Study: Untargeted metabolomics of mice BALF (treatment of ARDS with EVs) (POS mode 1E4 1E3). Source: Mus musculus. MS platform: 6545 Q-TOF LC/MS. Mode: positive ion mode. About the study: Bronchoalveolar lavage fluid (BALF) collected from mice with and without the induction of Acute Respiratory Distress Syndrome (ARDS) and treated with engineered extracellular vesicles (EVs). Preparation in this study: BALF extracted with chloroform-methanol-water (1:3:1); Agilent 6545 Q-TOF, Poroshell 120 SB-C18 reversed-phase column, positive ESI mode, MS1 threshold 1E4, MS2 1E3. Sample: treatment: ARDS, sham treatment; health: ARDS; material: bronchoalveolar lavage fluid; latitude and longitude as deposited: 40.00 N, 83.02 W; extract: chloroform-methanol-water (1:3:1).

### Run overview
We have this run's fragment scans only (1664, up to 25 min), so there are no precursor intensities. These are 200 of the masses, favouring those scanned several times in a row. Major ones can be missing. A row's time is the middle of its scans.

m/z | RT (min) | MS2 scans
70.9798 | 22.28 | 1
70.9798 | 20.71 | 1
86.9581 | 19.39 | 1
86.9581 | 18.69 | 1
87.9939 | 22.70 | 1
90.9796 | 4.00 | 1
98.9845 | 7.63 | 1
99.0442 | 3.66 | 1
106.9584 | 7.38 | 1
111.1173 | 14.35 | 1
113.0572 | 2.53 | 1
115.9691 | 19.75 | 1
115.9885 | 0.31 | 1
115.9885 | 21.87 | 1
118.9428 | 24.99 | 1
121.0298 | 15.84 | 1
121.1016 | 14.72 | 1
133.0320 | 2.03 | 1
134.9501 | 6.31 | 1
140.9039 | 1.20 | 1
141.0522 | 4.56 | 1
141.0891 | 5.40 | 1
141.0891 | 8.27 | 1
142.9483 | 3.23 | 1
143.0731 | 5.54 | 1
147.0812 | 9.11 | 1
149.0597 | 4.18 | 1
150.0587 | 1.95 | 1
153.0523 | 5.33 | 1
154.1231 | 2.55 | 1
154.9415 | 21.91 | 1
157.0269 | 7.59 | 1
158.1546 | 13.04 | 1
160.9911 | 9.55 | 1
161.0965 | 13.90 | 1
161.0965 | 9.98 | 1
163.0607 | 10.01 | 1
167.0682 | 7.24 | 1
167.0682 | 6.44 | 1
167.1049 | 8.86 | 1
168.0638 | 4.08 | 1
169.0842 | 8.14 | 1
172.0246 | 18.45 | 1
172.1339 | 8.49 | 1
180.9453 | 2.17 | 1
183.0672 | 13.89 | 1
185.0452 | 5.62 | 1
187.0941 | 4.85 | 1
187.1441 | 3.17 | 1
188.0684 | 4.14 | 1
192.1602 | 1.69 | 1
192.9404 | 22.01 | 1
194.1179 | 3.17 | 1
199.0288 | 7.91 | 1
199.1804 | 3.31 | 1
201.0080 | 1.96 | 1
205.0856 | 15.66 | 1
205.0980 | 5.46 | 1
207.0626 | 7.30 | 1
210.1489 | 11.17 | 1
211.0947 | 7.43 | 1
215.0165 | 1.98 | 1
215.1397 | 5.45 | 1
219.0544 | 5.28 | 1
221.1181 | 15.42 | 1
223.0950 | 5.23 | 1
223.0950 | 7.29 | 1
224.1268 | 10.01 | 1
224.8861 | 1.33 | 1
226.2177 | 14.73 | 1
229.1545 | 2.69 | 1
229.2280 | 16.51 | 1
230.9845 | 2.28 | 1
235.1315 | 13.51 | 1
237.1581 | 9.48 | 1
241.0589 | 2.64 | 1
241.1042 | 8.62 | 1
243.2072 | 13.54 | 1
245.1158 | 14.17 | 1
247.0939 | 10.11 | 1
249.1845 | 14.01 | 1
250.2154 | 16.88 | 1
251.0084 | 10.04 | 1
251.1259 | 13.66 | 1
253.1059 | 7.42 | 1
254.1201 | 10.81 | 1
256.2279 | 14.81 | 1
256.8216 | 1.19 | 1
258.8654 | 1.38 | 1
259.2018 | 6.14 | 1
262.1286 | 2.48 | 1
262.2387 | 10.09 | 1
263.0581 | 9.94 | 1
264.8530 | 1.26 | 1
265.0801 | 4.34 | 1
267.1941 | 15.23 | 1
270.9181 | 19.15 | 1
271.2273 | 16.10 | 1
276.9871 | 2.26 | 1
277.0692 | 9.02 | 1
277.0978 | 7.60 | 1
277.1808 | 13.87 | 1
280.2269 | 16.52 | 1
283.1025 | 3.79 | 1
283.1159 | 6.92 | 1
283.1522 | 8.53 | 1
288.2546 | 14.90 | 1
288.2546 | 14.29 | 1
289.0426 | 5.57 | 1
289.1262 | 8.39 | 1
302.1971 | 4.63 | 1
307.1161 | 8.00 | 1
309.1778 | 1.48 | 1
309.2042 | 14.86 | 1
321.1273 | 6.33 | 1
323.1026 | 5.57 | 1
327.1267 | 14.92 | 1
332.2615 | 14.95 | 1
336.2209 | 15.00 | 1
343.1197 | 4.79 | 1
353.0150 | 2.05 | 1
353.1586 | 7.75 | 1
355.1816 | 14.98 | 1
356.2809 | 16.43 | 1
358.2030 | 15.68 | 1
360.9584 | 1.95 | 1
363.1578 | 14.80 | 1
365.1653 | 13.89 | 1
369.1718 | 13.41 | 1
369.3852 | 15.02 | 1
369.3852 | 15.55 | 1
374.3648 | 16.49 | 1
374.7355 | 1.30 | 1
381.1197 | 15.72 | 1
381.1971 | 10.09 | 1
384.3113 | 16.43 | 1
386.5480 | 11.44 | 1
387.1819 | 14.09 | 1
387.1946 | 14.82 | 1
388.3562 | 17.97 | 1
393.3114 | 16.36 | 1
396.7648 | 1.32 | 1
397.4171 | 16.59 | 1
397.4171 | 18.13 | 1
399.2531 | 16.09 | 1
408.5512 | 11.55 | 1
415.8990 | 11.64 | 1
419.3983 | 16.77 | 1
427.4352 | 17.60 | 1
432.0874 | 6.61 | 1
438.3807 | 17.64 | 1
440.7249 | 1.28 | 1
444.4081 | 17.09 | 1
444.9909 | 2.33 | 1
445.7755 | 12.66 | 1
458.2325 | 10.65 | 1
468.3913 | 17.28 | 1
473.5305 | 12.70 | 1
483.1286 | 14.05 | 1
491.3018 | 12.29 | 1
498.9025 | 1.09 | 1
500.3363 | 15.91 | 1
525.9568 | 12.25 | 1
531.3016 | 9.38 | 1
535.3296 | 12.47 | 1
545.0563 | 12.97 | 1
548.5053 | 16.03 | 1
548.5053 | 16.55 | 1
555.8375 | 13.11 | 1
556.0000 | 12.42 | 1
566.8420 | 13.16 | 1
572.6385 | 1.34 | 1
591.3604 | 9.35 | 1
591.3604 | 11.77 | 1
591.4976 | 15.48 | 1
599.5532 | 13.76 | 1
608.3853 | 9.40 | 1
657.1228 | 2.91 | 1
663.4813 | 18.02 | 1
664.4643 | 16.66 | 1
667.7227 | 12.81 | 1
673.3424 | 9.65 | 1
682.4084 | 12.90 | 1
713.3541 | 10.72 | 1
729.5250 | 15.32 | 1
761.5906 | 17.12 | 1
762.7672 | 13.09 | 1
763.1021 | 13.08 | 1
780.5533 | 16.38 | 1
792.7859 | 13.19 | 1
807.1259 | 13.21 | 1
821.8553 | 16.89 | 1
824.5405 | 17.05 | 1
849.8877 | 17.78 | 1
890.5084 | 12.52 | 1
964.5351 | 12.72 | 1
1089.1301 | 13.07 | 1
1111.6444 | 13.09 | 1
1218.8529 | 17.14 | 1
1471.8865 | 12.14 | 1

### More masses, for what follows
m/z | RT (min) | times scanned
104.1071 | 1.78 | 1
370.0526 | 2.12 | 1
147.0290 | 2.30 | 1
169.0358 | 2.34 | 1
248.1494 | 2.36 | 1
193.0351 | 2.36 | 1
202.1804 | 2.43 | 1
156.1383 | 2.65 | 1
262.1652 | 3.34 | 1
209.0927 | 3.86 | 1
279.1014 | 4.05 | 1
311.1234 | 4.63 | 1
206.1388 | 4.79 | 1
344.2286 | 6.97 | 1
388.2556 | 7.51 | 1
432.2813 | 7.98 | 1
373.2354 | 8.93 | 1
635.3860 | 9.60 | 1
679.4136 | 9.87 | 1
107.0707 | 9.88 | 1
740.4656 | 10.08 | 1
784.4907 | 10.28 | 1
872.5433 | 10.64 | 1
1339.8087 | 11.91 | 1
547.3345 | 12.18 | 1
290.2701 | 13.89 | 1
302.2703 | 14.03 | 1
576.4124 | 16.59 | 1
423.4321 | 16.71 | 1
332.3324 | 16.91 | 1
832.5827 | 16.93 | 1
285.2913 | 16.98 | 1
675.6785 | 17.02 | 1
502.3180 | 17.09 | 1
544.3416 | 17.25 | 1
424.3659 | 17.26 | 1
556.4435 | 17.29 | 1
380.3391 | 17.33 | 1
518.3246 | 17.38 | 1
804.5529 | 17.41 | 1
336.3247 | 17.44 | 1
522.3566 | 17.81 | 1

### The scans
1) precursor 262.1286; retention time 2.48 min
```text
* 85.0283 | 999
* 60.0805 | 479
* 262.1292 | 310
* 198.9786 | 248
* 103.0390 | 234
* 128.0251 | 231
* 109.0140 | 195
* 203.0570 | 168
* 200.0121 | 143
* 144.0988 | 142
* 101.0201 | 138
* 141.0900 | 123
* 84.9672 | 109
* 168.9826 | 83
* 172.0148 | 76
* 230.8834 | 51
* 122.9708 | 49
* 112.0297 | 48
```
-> Fragments are those of a acylcarnitine. Mass fits CAR 4:1;O2, C11H19NO6, as [M+H]+. The places of the oxygens and of any double bond are not determined.
Peaks: 60.0805 C3H10N+; 85.0283 C4H5O2+; 103.0390 C4H7O3+; 109.0140 C2H5O5+; 141.0900 C8H13O2+; 262.1292 C11H20NO6+ precursor

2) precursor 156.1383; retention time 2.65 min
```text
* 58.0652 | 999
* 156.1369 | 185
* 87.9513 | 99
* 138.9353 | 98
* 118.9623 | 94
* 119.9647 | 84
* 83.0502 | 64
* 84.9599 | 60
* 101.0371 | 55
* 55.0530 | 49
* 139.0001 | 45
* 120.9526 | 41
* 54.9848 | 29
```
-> Tentatively Triacetonamine, CC1(C)CC(=O)CC(C)(C)N1 or a related isomer (C9H17NO, [M+H]+). Confidence 0.60.
Possible structures (probability): Triacetonamine, CC1(C)CC(=O)CC(C)(C)N1 as [M+H]+ (39%); 1,1,2,5-tetramethylpiperidin-1-ium-4-one, CC1C[N+](C)(C)C(C)CC1=O as [M]+ (4%); none of these (57%)
Peaks: 58.0652 C3H8N+; 83.0502 C5H7O+; 156.1369 C9H18NO+ precursor

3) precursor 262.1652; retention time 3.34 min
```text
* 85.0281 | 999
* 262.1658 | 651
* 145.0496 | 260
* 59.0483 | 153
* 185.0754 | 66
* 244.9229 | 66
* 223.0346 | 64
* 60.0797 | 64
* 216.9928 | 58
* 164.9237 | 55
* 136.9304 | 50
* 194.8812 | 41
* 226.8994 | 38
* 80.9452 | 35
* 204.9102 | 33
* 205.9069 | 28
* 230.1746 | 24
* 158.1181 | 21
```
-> Level 3: CAR 5:0;O | C12H23NO5 | [M+H]+.
Peaks: 59.0483 C3H7O+; 85.0281 C4H5O2+; 145.0496 C6H9O4+; 262.1658 C12H24NO5+ precursor

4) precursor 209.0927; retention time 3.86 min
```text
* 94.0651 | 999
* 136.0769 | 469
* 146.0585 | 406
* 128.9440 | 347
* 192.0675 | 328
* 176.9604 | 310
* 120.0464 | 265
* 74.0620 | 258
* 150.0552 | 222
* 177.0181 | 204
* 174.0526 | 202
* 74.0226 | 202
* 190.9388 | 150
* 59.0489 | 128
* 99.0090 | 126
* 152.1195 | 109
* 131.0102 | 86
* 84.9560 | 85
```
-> Tentatively Kynurenine, Nc1ccccc1C(=O)CC(N)C(=O)O or a related isomer (C10H12N2O3, [M+H]+).

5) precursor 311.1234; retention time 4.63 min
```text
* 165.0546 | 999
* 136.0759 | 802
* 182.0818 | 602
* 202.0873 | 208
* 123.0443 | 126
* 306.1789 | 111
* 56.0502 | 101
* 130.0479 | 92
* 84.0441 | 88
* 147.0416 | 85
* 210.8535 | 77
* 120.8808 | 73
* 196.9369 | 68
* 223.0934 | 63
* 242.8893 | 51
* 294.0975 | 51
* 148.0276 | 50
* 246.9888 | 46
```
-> Formula C14H18N2O6, ion [M+H]+. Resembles Glutamyltyrosine (NC(CCC(O)=NC(Cc1ccc(O)cc1)C(=O)O)C(=O)O) but not peak for peak; possibly an isomer.
Peaks: 84.0441 C4H6NO+; 123.0443 C7H7O2+; 136.0759 C8H10NO+; 165.0546 C9H9O3+; 182.0818 C9H12NO3+; 202.0873 C12H12NO2+; 294.0975 C14H16NO6+

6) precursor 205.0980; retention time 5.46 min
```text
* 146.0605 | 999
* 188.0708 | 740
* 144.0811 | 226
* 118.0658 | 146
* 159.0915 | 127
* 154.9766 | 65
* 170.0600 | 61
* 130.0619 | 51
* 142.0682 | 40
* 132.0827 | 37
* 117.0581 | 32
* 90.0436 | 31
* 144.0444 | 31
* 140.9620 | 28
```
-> Neutral formula C11H12N2O2 ([M+H]+); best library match Tryptophan, SMILES NC(Cc1c[nH]c2ccccc12)C(=O)O. The isomer O=C(O)CNCc1c[nH]c2ccccc12 fits about as well.
Peaks: 118.0658 C8H8N+; 144.0444 C9H6NO+; 144.0811 C10H10N+; 146.0605 C9H8NO+; 159.0915 C10H11N2+; 170.0600 C11H8NO+; 188.0708 C11H10NO2+

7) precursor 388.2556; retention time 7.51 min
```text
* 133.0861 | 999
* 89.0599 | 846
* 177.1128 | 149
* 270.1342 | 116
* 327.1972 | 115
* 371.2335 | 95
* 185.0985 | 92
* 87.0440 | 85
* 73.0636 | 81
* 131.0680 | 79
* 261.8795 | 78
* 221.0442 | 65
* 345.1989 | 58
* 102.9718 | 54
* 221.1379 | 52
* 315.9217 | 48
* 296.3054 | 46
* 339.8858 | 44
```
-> Likely Octaethylene glycol, OCCOCCOCCOCCOCCOCCOCCOCCO (C16H34O9, [M+NH4]+). Confidence 0.89. Likely class: Organooxygen compounds.
Possible structures for C16H34O9 [M+NH4]+ (probability): Octaethylene glycol, OCCOCCOCCOCCOCCOCCOCCOCCO (89%); none of these (11%)
Peaks: 87.0440 C4H7O2+; 89.0599 C4H9O2+; 133.0861 C6H13O3+; 177.1128 C8H17O4+

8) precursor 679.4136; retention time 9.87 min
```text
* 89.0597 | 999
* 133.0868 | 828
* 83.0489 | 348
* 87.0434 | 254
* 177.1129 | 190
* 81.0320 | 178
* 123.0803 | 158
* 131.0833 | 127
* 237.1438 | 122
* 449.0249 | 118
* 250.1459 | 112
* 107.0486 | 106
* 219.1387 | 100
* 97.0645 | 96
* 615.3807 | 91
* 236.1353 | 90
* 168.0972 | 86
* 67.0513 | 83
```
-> [M+H]+ of C30H62O16: HO-PEG15-OH, OCCOCCOCCOCCOCCOCCOCCOCCOCCOCCOCCOCCOCCOCCOCCO. Confidence 0.95.
Possible structures for C30H62O16 [M+H]+ (probability): HO-PEG15-OH, OCCOCCOCCOCCOCCOCCOCCOCCOCCOCCOCCOCCOCCOCCOCCO (95%); none of these (5%)
Peaks: 83.0489 C5H7O+; 87.0434 C4H7O2+; 89.0597 C4H9O2+; 97.0645 C6H9O+; 107.0486 C7H7O+; 123.0803 C8H11O+; 133.0868 C6H13O3+; 177.1129 C8H17O4+; 219.1387 C14H19O2+

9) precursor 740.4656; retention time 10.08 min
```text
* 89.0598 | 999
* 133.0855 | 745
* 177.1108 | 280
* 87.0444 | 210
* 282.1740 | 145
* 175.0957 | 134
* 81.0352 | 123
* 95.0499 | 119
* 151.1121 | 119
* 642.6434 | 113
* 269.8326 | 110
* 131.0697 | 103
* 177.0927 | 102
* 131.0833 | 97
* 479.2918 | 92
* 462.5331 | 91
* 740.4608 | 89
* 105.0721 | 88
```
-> [M+NH4]+ of C32H66O17: HO-PEG16-OH, OCCOCCOCCOCCOCCOCCOCCOCCOCCOCCOCCOCCOCCOCCOCCOCCO. Confidence 0.92.
Possible structures for C32H66O17 [M+NH4]+ (probability): HO-PEG16-OH, OCCOCCOCCOCCOCCOCCOCCOCCOCCOCCOCCOCCOCCOCCOCCOCCO (92%); none of these (8%)
Peaks: 87.0444 C4H7O2+; 89.0598 C4H9O2+; 95.0499 C6H7O+; 131.0697 C6H11O3+; 133.0855 C6H13O3+; 151.1121 C10H15O+; 175.0957 C8H15O4+; 740.4608 C32H70NO17+ precursor

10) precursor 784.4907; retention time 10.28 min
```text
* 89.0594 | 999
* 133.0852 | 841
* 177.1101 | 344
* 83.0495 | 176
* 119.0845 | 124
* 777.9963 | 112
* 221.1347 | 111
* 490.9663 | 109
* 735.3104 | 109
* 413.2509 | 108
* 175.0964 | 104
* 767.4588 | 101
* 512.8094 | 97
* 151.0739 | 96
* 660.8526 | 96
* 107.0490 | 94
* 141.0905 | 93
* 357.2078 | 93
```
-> [M+NH4]+ of C34H70O18: HO-PEG17-OH, OCCOCCOCCOCCOCCOCCOCCOCCOCCOCCOCCOCCOCCOCCOCCOCCOCCO. Confidence 1.00.
Possible structures for C34H70O18 [M+NH4]+ (probability): HO-PEG17-OH, OCCOCCOCCOCCOCCOCCOCCOCCOCCOCCOCCOCCOCCOCCOCCOCCOCCO (100%); none of these (0%)
Peaks: 83.0495 C5H7O+; 89.0594 C4H9O2+; 107.0490 C7H7O+; 133.0852 C6H13O3+; 141.0905 C8H13O2+; 175.0964 C8H15O4+; 357.2078 C22H29O4+; 413.2509 C29H33O2+

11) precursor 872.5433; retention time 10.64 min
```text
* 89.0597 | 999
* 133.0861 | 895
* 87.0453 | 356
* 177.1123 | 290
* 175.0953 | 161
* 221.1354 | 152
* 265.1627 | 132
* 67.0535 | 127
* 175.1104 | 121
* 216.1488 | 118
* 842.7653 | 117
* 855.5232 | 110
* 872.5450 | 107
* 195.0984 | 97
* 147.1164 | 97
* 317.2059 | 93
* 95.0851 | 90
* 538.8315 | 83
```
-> Likely OCCOCCOCCOCCOCCOCCOCCOCCOCCOCCOCCOCCOCCOCCOCCOCCOCCOCCOCCO (C38H78O20, [M+NH4]+). Confidence 0.72.
Possible structures for C38H78O20 [M+NH4]+ (probability): OCCOCCOCCOCCOCCOCCOCCOCCOCCOCCOCCOCCOCCOCCOCCOCCOCCOCCOCCO (72%); none of these (28%)
Peaks: 67.0535 C5H7+; 89.0597 C4H9O2+; 95.0851 C7H11+; 133.0861 C6H13O3+; 147.1164 C11H15+; 177.1123 C8H17O4+; 872.5450 C38H82NO20+ precursor

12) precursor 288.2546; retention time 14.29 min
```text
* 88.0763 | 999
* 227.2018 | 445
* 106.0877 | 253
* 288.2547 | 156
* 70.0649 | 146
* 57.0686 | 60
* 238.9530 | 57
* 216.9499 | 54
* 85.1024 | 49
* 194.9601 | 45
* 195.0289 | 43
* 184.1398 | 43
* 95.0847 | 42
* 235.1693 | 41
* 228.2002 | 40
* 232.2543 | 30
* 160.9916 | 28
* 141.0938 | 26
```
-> Tentatively Lauryl diethanolamide, CCCCCCCCCCCC(=O)N(CCO)CCO or a related isomer (C16H33NO3, [M+H]+). A better scan would help confirm this. Confidence 0.56.
Peaks: 70.0649 C4H8N+; 85.1024 C6H13+; 88.0763 C4H10NO+; 95.0847 C7H11+; 227.2018 C14H27O2+; 288.2547 C16H34NO3+ precursor

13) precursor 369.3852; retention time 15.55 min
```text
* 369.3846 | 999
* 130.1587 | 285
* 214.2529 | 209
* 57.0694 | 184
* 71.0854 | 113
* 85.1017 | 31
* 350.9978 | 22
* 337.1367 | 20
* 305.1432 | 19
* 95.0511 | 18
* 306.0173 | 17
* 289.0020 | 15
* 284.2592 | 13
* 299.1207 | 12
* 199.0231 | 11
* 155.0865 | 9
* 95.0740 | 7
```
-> Tentatively 1-octyl-3-tetradecylurea, CCCCCCCCCCCCCCNC(=O)NCCCCCCCC or a related isomer (C23H48N2O, [M+H]+). Confidence 0.52.
Possible structures for C23H48N2O [M+H]+ (probability): 1-octyl-3-tetradecylurea, CCCCCCCCCCCCCCNC(=O)NCCCCCCCC (45%); none of these (55%)
Peaks: 57.0694 C4H9+; 71.0854 C5H11+; 85.1017 C6H13+; 130.1587 C8H20N+; 214.2529 C14H32N+; 369.3846 C23H49N2O+ precursor

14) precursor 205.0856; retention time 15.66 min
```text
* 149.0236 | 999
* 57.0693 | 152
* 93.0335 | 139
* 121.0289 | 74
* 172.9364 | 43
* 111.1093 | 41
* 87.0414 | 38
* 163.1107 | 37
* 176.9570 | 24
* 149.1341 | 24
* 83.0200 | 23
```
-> Likely Monobutyl phthalate, CCCCOC(=O)c1ccccc1C(=O)O (C12H14O4, [M+H-H2O]+). Confidence 0.80.
Possible structures for C12H14O4 [M+H-H2O]+ (probability): Monobutyl phthalate, CCCCOC(=O)c1ccccc1C(=O)O (80%); none of these (20%)
Peaks: 57.0693 C4H9+; 93.0335 C6H5O+; 121.0289 C7H5O2+; 149.0236 C8H5O3+

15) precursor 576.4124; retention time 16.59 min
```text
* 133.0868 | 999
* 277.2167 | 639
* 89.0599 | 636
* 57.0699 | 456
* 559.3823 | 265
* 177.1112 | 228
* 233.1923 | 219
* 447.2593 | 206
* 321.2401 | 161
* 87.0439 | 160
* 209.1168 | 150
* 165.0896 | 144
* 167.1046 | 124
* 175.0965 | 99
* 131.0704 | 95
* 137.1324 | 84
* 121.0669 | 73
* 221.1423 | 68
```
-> [M+NH4]+ of C30H54O9; best candidate, uncertain: Anapoe-X-114, CC(C)(C)CC(C)(C)c1ccc(OCCOCCOCCOCCOCCOCCOCCOCCO)cc1. Confidence 0.52.
Possible structures for C30H54O9 [M+NH4]+ (probability): Anapoe-X-114, CC(C)(C)CC(C)(C)c1ccc(OCCOCCOCCOCCOCCOCCOCCOCCO)cc1 (52%); CCCCCCCCc1ccc(OCCOCCOCCOCCOCCOCCOCCOCCO)cc1 (11%); none of these (37%)
Peaks: 57.0699 C4H9+; 87.0439 C4H7O2+; 89.0599 C4H9O2+; 131.0704 C6H11O3+; 133.0868 C6H13O3+; 137.1324 C10H17+; 175.0965 C8H15O4+; 177.1112 C8H17O4+; 209.1168 C12H17O3+; 277.2167 C18H29O2+; 447.2593 C22H39O9+; 559.3823 C30H55O9+

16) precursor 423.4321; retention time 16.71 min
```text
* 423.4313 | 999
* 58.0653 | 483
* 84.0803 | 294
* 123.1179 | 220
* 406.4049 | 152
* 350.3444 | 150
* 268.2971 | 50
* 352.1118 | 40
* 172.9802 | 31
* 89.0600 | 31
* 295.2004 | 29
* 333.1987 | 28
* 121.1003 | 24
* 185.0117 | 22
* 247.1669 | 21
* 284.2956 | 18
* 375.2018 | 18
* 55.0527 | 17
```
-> [M+H]+ of C27H54N2O; probably N-(2,2,6,6-tetramethylpiperidin-4-yl)octadecanamide, CCCCCCCCCCCCCCCCCC(=O)NC1CC(C)(C)NC(C)(C)C1 or a near isomer. Confidence 0.74.
Peaks: 58.0653 C3H8N+; 84.0803 C5H10N+; 121.1003 C9H13+; 123.1179 C9H15+; 350.3444 C23H44NO+; 406.4049 C27H52NO+; 423.4313 C27H55N2O+ precursor

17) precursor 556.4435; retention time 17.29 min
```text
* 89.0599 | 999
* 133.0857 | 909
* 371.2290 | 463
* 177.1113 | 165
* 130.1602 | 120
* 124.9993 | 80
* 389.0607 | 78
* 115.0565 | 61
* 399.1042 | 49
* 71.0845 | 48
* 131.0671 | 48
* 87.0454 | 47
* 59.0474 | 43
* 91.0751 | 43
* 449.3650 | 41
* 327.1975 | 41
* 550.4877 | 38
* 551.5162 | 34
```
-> [M+NH4]+ of C28H58O9; probably Octaethylene glycol monododecyl ether, CCCCCCCCCCCCOCCOCCOCCOCCOCCOCCOCCOCCO or a near isomer. Confidence 0.72. Likely class: Organooxygen compounds.
Peaks: 71.0845 C5H11+; 89.0599 C4H9O2+; 91.0751 C4H11O2+; 133.0857 C6H13O3+; 177.1113 C8H17O4+; 371.2290 C16H35O9+

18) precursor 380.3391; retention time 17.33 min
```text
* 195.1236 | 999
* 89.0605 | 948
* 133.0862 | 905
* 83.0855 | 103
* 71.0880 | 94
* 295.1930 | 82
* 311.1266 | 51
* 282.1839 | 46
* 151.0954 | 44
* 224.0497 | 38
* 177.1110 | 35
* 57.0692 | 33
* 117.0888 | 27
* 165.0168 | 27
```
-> Tentatively 3,6,9,12-Tetraoxatetracosan-1-ol, CCCCCCCCCCCCOCCOCCOCCOCCO or a related isomer (C20H42O5, [M+NH4]+). Confidence 0.68.
Peaks: 83.0855 C6H11+; 195.1236 C8H19O5+

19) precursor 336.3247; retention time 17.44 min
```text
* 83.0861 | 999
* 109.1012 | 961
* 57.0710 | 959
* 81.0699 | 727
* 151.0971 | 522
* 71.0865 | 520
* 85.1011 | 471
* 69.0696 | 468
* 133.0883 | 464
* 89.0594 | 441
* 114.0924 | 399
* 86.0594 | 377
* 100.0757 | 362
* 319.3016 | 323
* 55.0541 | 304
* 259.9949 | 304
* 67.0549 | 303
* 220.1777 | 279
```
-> Tentatively the lipid FA 22:2 amide (C22H41NO, [M+H]+). A better scan would help confirm this. Confidence 0.51.
Peaks: 55.0541 C4H7+; 57.0710 C4H9+; 67.0549 C5H7+; 69.0696 C5H9+; 71.0865 C5H11+; 81.0699 C6H9+; 83.0861 C6H11+; 85.1011 C6H13+; 86.0594 C4H8NO+; 100.0757 C5H10NO+; 109.1012 C8H13+; 114.0924 C6H12NO+; 319.3016 C22H39O+

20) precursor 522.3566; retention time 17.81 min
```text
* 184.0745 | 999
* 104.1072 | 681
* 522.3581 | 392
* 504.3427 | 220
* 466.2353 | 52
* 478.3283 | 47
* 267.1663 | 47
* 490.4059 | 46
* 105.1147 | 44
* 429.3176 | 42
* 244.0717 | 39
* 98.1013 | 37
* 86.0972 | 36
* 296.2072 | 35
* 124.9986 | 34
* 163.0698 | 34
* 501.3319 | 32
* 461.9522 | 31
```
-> lysophosphatidylcholine; LPC 18:1; C26H52NO7P; [M+H]+.
Peaks: 104.1072 C5H14NO+; 184.0745 C5H15NO4P+; 478.3283 C24H49NO6P+; 504.3427 C26H51NO6P+; 522.3581 C26H53NO7P+ precursor

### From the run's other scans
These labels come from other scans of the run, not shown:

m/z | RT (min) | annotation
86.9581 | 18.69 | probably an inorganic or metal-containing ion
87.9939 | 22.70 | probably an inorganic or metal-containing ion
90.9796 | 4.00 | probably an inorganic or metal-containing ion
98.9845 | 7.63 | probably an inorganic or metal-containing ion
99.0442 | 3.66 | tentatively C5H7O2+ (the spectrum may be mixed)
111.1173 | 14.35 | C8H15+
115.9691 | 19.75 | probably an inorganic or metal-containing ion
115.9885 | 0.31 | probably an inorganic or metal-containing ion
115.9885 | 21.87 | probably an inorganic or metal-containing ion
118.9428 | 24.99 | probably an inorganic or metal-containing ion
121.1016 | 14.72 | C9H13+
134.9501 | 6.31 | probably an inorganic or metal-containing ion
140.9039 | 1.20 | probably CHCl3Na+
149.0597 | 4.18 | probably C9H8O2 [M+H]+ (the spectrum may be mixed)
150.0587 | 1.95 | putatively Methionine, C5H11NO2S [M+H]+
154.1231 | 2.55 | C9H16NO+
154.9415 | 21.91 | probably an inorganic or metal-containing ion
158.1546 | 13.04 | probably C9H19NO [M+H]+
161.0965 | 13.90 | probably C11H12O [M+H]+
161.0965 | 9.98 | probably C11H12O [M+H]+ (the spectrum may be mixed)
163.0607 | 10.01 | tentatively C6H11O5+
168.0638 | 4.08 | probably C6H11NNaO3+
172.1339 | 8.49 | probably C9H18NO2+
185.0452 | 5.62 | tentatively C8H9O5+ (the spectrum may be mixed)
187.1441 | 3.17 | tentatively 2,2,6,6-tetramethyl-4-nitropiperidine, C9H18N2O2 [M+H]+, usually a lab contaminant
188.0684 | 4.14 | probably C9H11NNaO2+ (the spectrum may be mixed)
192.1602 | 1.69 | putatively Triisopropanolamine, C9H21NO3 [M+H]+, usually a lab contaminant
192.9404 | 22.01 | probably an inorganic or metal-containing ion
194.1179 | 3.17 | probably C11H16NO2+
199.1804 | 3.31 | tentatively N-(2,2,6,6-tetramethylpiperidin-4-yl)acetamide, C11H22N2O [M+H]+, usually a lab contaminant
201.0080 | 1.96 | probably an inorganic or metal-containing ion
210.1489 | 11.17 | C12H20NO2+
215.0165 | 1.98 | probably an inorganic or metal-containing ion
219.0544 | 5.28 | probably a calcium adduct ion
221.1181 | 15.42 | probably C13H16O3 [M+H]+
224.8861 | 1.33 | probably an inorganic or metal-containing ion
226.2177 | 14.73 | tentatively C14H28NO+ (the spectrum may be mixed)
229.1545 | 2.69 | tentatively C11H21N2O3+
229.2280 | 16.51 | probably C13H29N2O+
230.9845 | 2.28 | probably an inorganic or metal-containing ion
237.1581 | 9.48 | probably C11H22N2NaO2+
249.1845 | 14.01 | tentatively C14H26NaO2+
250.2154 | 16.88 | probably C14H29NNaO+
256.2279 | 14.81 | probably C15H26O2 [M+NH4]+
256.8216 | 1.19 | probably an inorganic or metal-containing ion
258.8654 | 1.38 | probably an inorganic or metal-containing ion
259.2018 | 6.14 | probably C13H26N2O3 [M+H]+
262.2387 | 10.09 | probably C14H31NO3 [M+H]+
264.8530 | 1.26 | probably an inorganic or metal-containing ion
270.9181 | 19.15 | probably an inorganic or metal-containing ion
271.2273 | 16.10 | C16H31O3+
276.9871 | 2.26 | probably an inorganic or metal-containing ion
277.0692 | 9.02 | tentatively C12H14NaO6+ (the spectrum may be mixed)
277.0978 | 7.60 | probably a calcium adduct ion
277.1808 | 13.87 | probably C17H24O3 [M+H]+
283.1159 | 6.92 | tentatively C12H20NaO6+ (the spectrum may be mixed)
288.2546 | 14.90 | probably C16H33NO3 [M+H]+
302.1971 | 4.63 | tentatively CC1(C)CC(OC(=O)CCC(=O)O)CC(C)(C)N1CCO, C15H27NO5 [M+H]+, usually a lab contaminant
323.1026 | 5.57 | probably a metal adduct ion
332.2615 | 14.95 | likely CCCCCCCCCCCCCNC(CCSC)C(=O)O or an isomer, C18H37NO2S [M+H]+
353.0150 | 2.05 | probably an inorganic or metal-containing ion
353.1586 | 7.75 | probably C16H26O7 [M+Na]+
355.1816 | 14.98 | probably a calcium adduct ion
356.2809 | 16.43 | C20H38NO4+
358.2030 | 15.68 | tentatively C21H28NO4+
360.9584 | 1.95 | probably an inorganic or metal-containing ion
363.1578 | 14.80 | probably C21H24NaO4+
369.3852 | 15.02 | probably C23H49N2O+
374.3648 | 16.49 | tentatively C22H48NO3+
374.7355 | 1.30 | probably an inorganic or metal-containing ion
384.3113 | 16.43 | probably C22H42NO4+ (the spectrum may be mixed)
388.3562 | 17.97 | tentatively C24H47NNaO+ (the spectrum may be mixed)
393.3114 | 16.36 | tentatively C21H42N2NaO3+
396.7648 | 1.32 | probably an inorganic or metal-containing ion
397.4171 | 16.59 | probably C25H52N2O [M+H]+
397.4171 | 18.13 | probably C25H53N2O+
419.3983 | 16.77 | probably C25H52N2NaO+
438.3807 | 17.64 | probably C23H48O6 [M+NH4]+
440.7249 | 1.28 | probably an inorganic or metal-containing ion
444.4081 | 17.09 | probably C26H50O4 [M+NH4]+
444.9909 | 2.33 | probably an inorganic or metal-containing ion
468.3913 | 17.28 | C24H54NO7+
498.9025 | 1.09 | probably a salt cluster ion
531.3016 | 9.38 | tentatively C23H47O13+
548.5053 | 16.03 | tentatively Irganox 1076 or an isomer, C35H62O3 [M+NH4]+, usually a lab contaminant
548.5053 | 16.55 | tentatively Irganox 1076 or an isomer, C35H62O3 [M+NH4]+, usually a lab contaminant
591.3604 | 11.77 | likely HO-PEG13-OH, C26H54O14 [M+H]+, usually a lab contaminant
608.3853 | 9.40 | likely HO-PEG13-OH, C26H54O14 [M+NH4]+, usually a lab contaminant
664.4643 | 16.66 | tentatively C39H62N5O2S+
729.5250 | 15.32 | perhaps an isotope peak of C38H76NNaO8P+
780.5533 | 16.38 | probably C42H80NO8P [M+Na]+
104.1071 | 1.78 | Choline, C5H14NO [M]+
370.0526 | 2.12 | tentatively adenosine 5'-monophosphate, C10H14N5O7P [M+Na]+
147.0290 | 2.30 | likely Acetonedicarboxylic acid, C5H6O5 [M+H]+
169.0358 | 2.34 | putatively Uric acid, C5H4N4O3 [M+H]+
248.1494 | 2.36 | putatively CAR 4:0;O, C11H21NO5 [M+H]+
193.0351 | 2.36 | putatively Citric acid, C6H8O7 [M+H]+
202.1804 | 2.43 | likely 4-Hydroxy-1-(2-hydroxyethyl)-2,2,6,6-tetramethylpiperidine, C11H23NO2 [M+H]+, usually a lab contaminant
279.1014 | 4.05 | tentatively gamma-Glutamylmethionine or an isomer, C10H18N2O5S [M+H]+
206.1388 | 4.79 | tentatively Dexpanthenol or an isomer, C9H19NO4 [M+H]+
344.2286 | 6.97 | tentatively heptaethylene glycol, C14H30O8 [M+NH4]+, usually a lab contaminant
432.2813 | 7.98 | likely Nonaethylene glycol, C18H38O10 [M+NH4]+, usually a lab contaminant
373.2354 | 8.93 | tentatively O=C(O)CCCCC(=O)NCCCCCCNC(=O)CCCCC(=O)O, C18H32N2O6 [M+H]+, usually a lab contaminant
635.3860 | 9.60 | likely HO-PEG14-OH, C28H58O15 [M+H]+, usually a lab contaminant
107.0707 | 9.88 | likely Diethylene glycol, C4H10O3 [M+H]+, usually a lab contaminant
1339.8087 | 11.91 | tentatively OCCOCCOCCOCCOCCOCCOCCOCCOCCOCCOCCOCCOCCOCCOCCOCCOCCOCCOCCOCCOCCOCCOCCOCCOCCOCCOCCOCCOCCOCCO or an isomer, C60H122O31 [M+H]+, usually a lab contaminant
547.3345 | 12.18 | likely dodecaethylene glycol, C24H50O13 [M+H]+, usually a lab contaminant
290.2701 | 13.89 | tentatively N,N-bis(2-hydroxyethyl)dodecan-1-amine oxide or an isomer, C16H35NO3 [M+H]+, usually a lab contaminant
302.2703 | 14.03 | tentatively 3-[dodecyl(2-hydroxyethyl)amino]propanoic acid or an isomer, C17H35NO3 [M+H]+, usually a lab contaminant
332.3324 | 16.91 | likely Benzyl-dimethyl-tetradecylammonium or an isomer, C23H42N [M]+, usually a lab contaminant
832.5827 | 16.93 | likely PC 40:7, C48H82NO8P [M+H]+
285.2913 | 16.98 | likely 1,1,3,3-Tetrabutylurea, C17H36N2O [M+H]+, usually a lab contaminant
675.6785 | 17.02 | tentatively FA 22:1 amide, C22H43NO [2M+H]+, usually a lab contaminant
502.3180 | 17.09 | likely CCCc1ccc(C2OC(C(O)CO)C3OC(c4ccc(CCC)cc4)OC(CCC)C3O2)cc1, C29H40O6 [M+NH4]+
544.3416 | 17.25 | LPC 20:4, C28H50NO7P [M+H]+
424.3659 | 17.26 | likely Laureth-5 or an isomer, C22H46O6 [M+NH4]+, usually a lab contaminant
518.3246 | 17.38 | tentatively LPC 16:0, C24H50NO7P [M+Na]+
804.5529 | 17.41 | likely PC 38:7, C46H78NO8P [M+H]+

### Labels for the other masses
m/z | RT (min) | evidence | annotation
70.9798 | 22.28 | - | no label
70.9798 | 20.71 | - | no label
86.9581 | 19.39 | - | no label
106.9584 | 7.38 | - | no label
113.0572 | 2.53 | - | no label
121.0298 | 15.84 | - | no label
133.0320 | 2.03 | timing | probably [M+H-NH3]+ of the molecule that gives 150.0587 (putatively Methionine)
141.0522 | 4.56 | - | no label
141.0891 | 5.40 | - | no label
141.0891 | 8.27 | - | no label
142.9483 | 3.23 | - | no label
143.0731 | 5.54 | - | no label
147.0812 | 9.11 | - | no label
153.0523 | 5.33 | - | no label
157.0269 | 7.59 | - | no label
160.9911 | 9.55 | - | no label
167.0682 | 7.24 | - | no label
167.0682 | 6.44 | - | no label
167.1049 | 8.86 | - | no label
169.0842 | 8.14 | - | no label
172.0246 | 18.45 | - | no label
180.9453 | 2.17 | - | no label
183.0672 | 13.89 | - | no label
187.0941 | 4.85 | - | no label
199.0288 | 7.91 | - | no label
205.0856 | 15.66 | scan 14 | likely Monobutyl phthalate, C12H14O4 [M+H-H2O]+, usually a lab contaminant
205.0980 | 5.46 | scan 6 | putatively Tryptophan or an isomer, C11H12N2O2 [M+H]+
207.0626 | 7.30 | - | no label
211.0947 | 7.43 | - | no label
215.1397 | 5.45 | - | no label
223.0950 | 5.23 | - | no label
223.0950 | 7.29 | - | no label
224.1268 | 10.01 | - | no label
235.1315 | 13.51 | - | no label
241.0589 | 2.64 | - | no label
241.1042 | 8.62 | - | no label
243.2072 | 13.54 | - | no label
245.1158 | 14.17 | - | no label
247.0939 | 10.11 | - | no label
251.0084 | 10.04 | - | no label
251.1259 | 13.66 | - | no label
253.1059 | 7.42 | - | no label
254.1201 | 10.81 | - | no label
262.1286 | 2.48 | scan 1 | CAR 4:1;O2, C11H19NO6 [M+H]+
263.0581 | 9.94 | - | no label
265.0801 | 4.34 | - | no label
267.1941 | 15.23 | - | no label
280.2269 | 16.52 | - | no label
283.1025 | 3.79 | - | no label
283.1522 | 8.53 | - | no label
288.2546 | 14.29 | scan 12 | tentatively Lauryl diethanolamide or an isomer, C16H33NO3 [M+H]+, usually a lab contaminant
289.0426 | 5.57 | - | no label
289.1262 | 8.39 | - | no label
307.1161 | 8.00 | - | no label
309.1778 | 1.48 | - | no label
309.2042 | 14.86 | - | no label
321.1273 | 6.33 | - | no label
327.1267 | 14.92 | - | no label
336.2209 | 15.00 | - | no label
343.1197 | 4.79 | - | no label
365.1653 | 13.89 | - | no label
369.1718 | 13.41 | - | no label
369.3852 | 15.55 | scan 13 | tentatively 1-octyl-3-tetradecylurea or an isomer, C23H48N2O [M+H]+, usually a lab contaminant
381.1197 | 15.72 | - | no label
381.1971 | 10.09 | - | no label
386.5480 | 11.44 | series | probably an ethoxylated polymer, in a series with steps of C2H4O
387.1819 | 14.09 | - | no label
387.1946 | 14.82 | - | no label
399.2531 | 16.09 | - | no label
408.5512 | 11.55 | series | probably an ethoxylated polymer, in a series with steps of C2H4O
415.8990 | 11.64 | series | probably an ethoxylated polymer, in a series with steps of C2H4O
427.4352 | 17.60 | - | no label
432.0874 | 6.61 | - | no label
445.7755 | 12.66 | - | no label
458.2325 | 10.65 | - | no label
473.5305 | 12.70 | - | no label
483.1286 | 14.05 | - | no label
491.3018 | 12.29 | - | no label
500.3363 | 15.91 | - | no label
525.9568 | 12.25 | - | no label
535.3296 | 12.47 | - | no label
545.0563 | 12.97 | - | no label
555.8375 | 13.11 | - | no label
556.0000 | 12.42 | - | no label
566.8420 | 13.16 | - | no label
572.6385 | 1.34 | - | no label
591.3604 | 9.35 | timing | probably [M+H]+ of the molecule that gives 608.3853 (likely HO-PEG13-OH), usually a lab contaminant
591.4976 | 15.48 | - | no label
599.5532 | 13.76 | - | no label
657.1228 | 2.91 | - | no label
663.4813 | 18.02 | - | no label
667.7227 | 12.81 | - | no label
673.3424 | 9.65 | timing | probably [M+K]+ of the molecule that gives 635.3860 (likely HO-PEG14-OH), usually a lab contaminant
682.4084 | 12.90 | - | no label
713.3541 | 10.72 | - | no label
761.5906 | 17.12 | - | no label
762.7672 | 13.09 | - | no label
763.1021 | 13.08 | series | probably an ethoxylated polymer, in a series with steps of C2H4O
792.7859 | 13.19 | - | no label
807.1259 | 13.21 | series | probably an ethoxylated polymer, in a series with steps of C2H4O
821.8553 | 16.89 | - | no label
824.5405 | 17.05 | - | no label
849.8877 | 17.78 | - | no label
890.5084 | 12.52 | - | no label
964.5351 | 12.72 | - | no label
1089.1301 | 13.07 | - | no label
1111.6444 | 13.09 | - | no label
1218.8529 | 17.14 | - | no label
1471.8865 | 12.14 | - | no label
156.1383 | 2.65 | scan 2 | tentatively Triacetonamine or an isomer, C9H17NO [M+H]+, usually a lab contaminant
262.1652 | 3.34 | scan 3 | CAR 5:0;O, C12H23NO5 [M+H]+
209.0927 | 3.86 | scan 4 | tentatively Kynurenine or an isomer, C10H12N2O3 [M+H]+
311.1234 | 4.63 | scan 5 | tentatively Glutamyltyrosine or an isomer, C14H18N2O6 [M+H]+
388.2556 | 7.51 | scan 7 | likely Octaethylene glycol, C16H34O9 [M+NH4]+, usually a lab contaminant
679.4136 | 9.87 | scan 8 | HO-PEG15-OH, C30H62O16 [M+H]+, usually a lab contaminant
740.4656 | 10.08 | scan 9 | HO-PEG16-OH, C32H66O17 [M+NH4]+, usually a lab contaminant
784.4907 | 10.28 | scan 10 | HO-PEG17-OH, C34H70O18 [M+NH4]+, usually a lab contaminant
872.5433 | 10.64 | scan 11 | likely OCCOCCOCCOCCOCCOCCOCCOCCOCCOCCOCCOCCOCCOCCOCCOCCOCCOCCOCCO, C38H78O20 [M+NH4]+, usually a lab contaminant
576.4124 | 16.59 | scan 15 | tentatively Anapoe-X-114, C30H54O9 [M+NH4]+, usually a lab contaminant
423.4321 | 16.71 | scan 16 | likely N-(2,2,6,6-tetramethylpiperidin-4-yl)octadecanamide or an isomer, C27H54N2O [M+H]+, usually a lab contaminant
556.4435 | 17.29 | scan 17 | likely Octaethylene glycol monododecyl ether or an isomer, C28H58O9 [M+NH4]+, usually a lab contaminant
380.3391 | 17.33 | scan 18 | tentatively 3,6,9,12-Tetraoxatetracosan-1-ol or an isomer, C20H42O5 [M+NH4]+, usually a lab contaminant
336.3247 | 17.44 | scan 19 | tentatively FA 22:2 amide, C22H41NO [M+H]+, usually a lab contaminant
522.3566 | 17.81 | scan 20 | LPC 18:1, C26H52NO7P [M+H]+

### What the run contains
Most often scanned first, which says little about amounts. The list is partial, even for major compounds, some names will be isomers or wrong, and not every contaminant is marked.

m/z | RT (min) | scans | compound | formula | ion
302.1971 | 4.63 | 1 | tentatively CC1(C)CC(OC(=O)CCC(=O)O)CC(C)(C)N1CCO, usually a lab contaminant | C15H27NO5 | [M+H]+
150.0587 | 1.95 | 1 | putatively Methionine | C5H11NO2S | [M+H]+
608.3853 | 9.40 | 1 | likely HO-PEG13-OH, usually a lab contaminant | C26H54O14 | [M+NH4]+
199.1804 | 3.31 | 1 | tentatively N-(2,2,6,6-tetramethylpiperidin-4-yl)acetamide, usually a lab contaminant | C11H22N2O | [M+H]+
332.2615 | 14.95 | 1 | likely CCCCCCCCCCCCCNC(CCSC)C(=O)O or an isomer | C18H37NO2S | [M+H]+
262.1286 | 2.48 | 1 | CAR 4:1;O2 | C11H19NO6 | [M+H]+
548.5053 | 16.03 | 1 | tentatively Irganox 1076 or an isomer, usually a lab contaminant | C35H62O3 | [M+NH4]+
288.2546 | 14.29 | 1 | tentatively Lauryl diethanolamide or an isomer, usually a lab contaminant | C16H33NO3 | [M+H]+
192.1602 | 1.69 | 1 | putatively Triisopropanolamine, usually a lab contaminant | C9H21NO3 | [M+H]+
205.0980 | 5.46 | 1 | putatively Tryptophan or an isomer | C11H12N2O2 | [M+H]+
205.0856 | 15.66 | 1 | likely Monobutyl phthalate, usually a lab contaminant | C12H14O4 | [M+H-H2O]+
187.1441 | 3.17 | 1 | tentatively 2,2,6,6-tetramethyl-4-nitropiperidine, usually a lab contaminant | C9H18N2O2 | [M+H]+
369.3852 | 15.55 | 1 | tentatively 1-octyl-3-tetradecylurea or an isomer, usually a lab contaminant | C23H48N2O | [M+H]+
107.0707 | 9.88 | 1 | likely Diethylene glycol, usually a lab contaminant | C4H10O3 | [M+H]+
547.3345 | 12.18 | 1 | likely dodecaethylene glycol, usually a lab contaminant | C24H50O13 | [M+H]+
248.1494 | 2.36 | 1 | putatively CAR 4:0;O | C11H21NO5 | [M+H]+
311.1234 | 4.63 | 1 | tentatively Glutamyltyrosine or an isomer | C14H18N2O6 | [M+H]+
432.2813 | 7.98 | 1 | likely Nonaethylene glycol, usually a lab contaminant | C18H38O10 | [M+NH4]+
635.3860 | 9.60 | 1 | likely HO-PEG14-OH, usually a lab contaminant | C28H58O15 | [M+H]+
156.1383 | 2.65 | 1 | tentatively Triacetonamine or an isomer, usually a lab contaminant | C9H17NO | [M+H]+
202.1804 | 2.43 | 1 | likely 4-Hydroxy-1-(2-hydroxyethyl)-2,2,6,6-tetramethylpiperidine, usually a lab contaminant | C11H23NO2 | [M+H]+
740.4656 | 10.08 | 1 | HO-PEG16-OH, usually a lab contaminant | C32H66O17 | [M+NH4]+
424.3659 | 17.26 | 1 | likely Laureth-5 or an isomer, usually a lab contaminant | C22H46O6 | [M+NH4]+
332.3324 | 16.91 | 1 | likely Benzyl-dimethyl-tetradecylammonium or an isomer, usually a lab contaminant | C23H42N | [M]+
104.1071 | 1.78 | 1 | Choline | C5H14NO | [M]+
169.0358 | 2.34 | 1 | putatively Uric acid | C5H4N4O3 | [M+H]+
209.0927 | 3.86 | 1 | tentatively Kynurenine or an isomer | C10H12N2O3 | [M+H]+
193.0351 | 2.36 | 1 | putatively Citric acid | C6H8O7 | [M+H]+
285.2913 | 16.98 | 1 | likely 1,1,3,3-Tetrabutylurea, usually a lab contaminant | C17H36N2O | [M+H]+
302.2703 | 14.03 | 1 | tentatively 3-[dodecyl(2-hydroxyethyl)amino]propanoic acid or an isomer, usually a lab contaminant | C17H35NO3 | [M+H]+
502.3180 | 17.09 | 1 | likely CCCc1ccc(C2OC(C(O)CO)C3OC(c4ccc(CCC)cc4)OC(CCC)C3O2)cc1 | C29H40O6 | [M+NH4]+
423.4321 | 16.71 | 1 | likely N-(2,2,6,6-tetramethylpiperidin-4-yl)octadecanamide or an isomer, usually a lab contaminant | C27H54N2O | [M+H]+
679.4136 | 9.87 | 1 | HO-PEG15-OH, usually a lab contaminant | C30H62O16 | [M+H]+
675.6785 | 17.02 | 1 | tentatively FA 22:1 amide, usually a lab contaminant | C22H43NO | [2M+H]+
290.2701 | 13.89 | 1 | tentatively N,N-bis(2-hydroxyethyl)dodecan-1-amine oxide or an isomer, usually a lab contaminant | C16H35NO3 | [M+H]+
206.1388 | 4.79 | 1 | tentatively Dexpanthenol or an isomer | C9H19NO4 | [M+H]+
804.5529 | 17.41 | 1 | likely PC 38:7 | C46H78NO8P | [M+H]+
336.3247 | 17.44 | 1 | tentatively FA 22:2 amide, usually a lab contaminant | C22H41NO | [M+H]+
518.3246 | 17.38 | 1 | tentatively LPC 16:0 | C24H50NO7P | [M+Na]+
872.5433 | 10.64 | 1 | likely OCCOCCOCCOCCOCCOCCOCCOCCOCCOCCOCCOCCOCCOCCOCCOCCOCCOCCOCCO, usually a lab contaminant | C38H78O20 | [M+NH4]+
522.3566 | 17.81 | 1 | LPC 18:1 | C26H52NO7P | [M+H]+
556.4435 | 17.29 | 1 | likely Octaethylene glycol monododecyl ether or an isomer, usually a lab contaminant | C28H58O9 | [M+NH4]+
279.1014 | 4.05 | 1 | tentatively gamma-Glutamylmethionine or an isomer | C10H18N2O5S | [M+H]+
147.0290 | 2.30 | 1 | likely Acetonedicarboxylic acid | C5H6O5 | [M+H]+
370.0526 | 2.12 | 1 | tentatively adenosine 5'-monophosphate | C10H14N5O7P | [M+Na]+
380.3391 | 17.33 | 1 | tentatively 3,6,9,12-Tetraoxatetracosan-1-ol or an isomer, usually a lab contaminant | C20H42O5 | [M+NH4]+
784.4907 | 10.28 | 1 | HO-PEG17-OH, usually a lab contaminant | C34H70O18 | [M+NH4]+
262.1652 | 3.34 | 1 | CAR 5:0;O | C12H23NO5 | [M+H]+
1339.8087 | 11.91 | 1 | tentatively OCCOCCOCCOCCOCCOCCOCCOCCOCCOCCOCCOCCOCCOCCOCCOCCOCCOCCOCCOCCOCCOCCOCCOCCOCCOCCOCCOCCOCCOCCO or an isomer, usually a lab contaminant | C60H122O31 | [M+H]+
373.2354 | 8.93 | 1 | tentatively O=C(O)CCCCC(=O)NCCCCCCNC(=O)CCCCC(=O)O, usually a lab contaminant | C18H32N2O6 | [M+H]+
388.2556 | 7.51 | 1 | likely Octaethylene glycol, usually a lab contaminant | C16H34O9 | [M+NH4]+
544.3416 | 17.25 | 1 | LPC 20:4 | C28H50NO7P | [M+H]+
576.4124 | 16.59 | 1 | tentatively Anapoe-X-114, usually a lab contaminant | C30H54O9 | [M+NH4]+
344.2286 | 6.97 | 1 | tentatively heptaethylene glycol, usually a lab contaminant | C14H30O8 | [M+NH4]+
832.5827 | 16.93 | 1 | likely PC 40:7 | C48H82NO8P | [M+H]+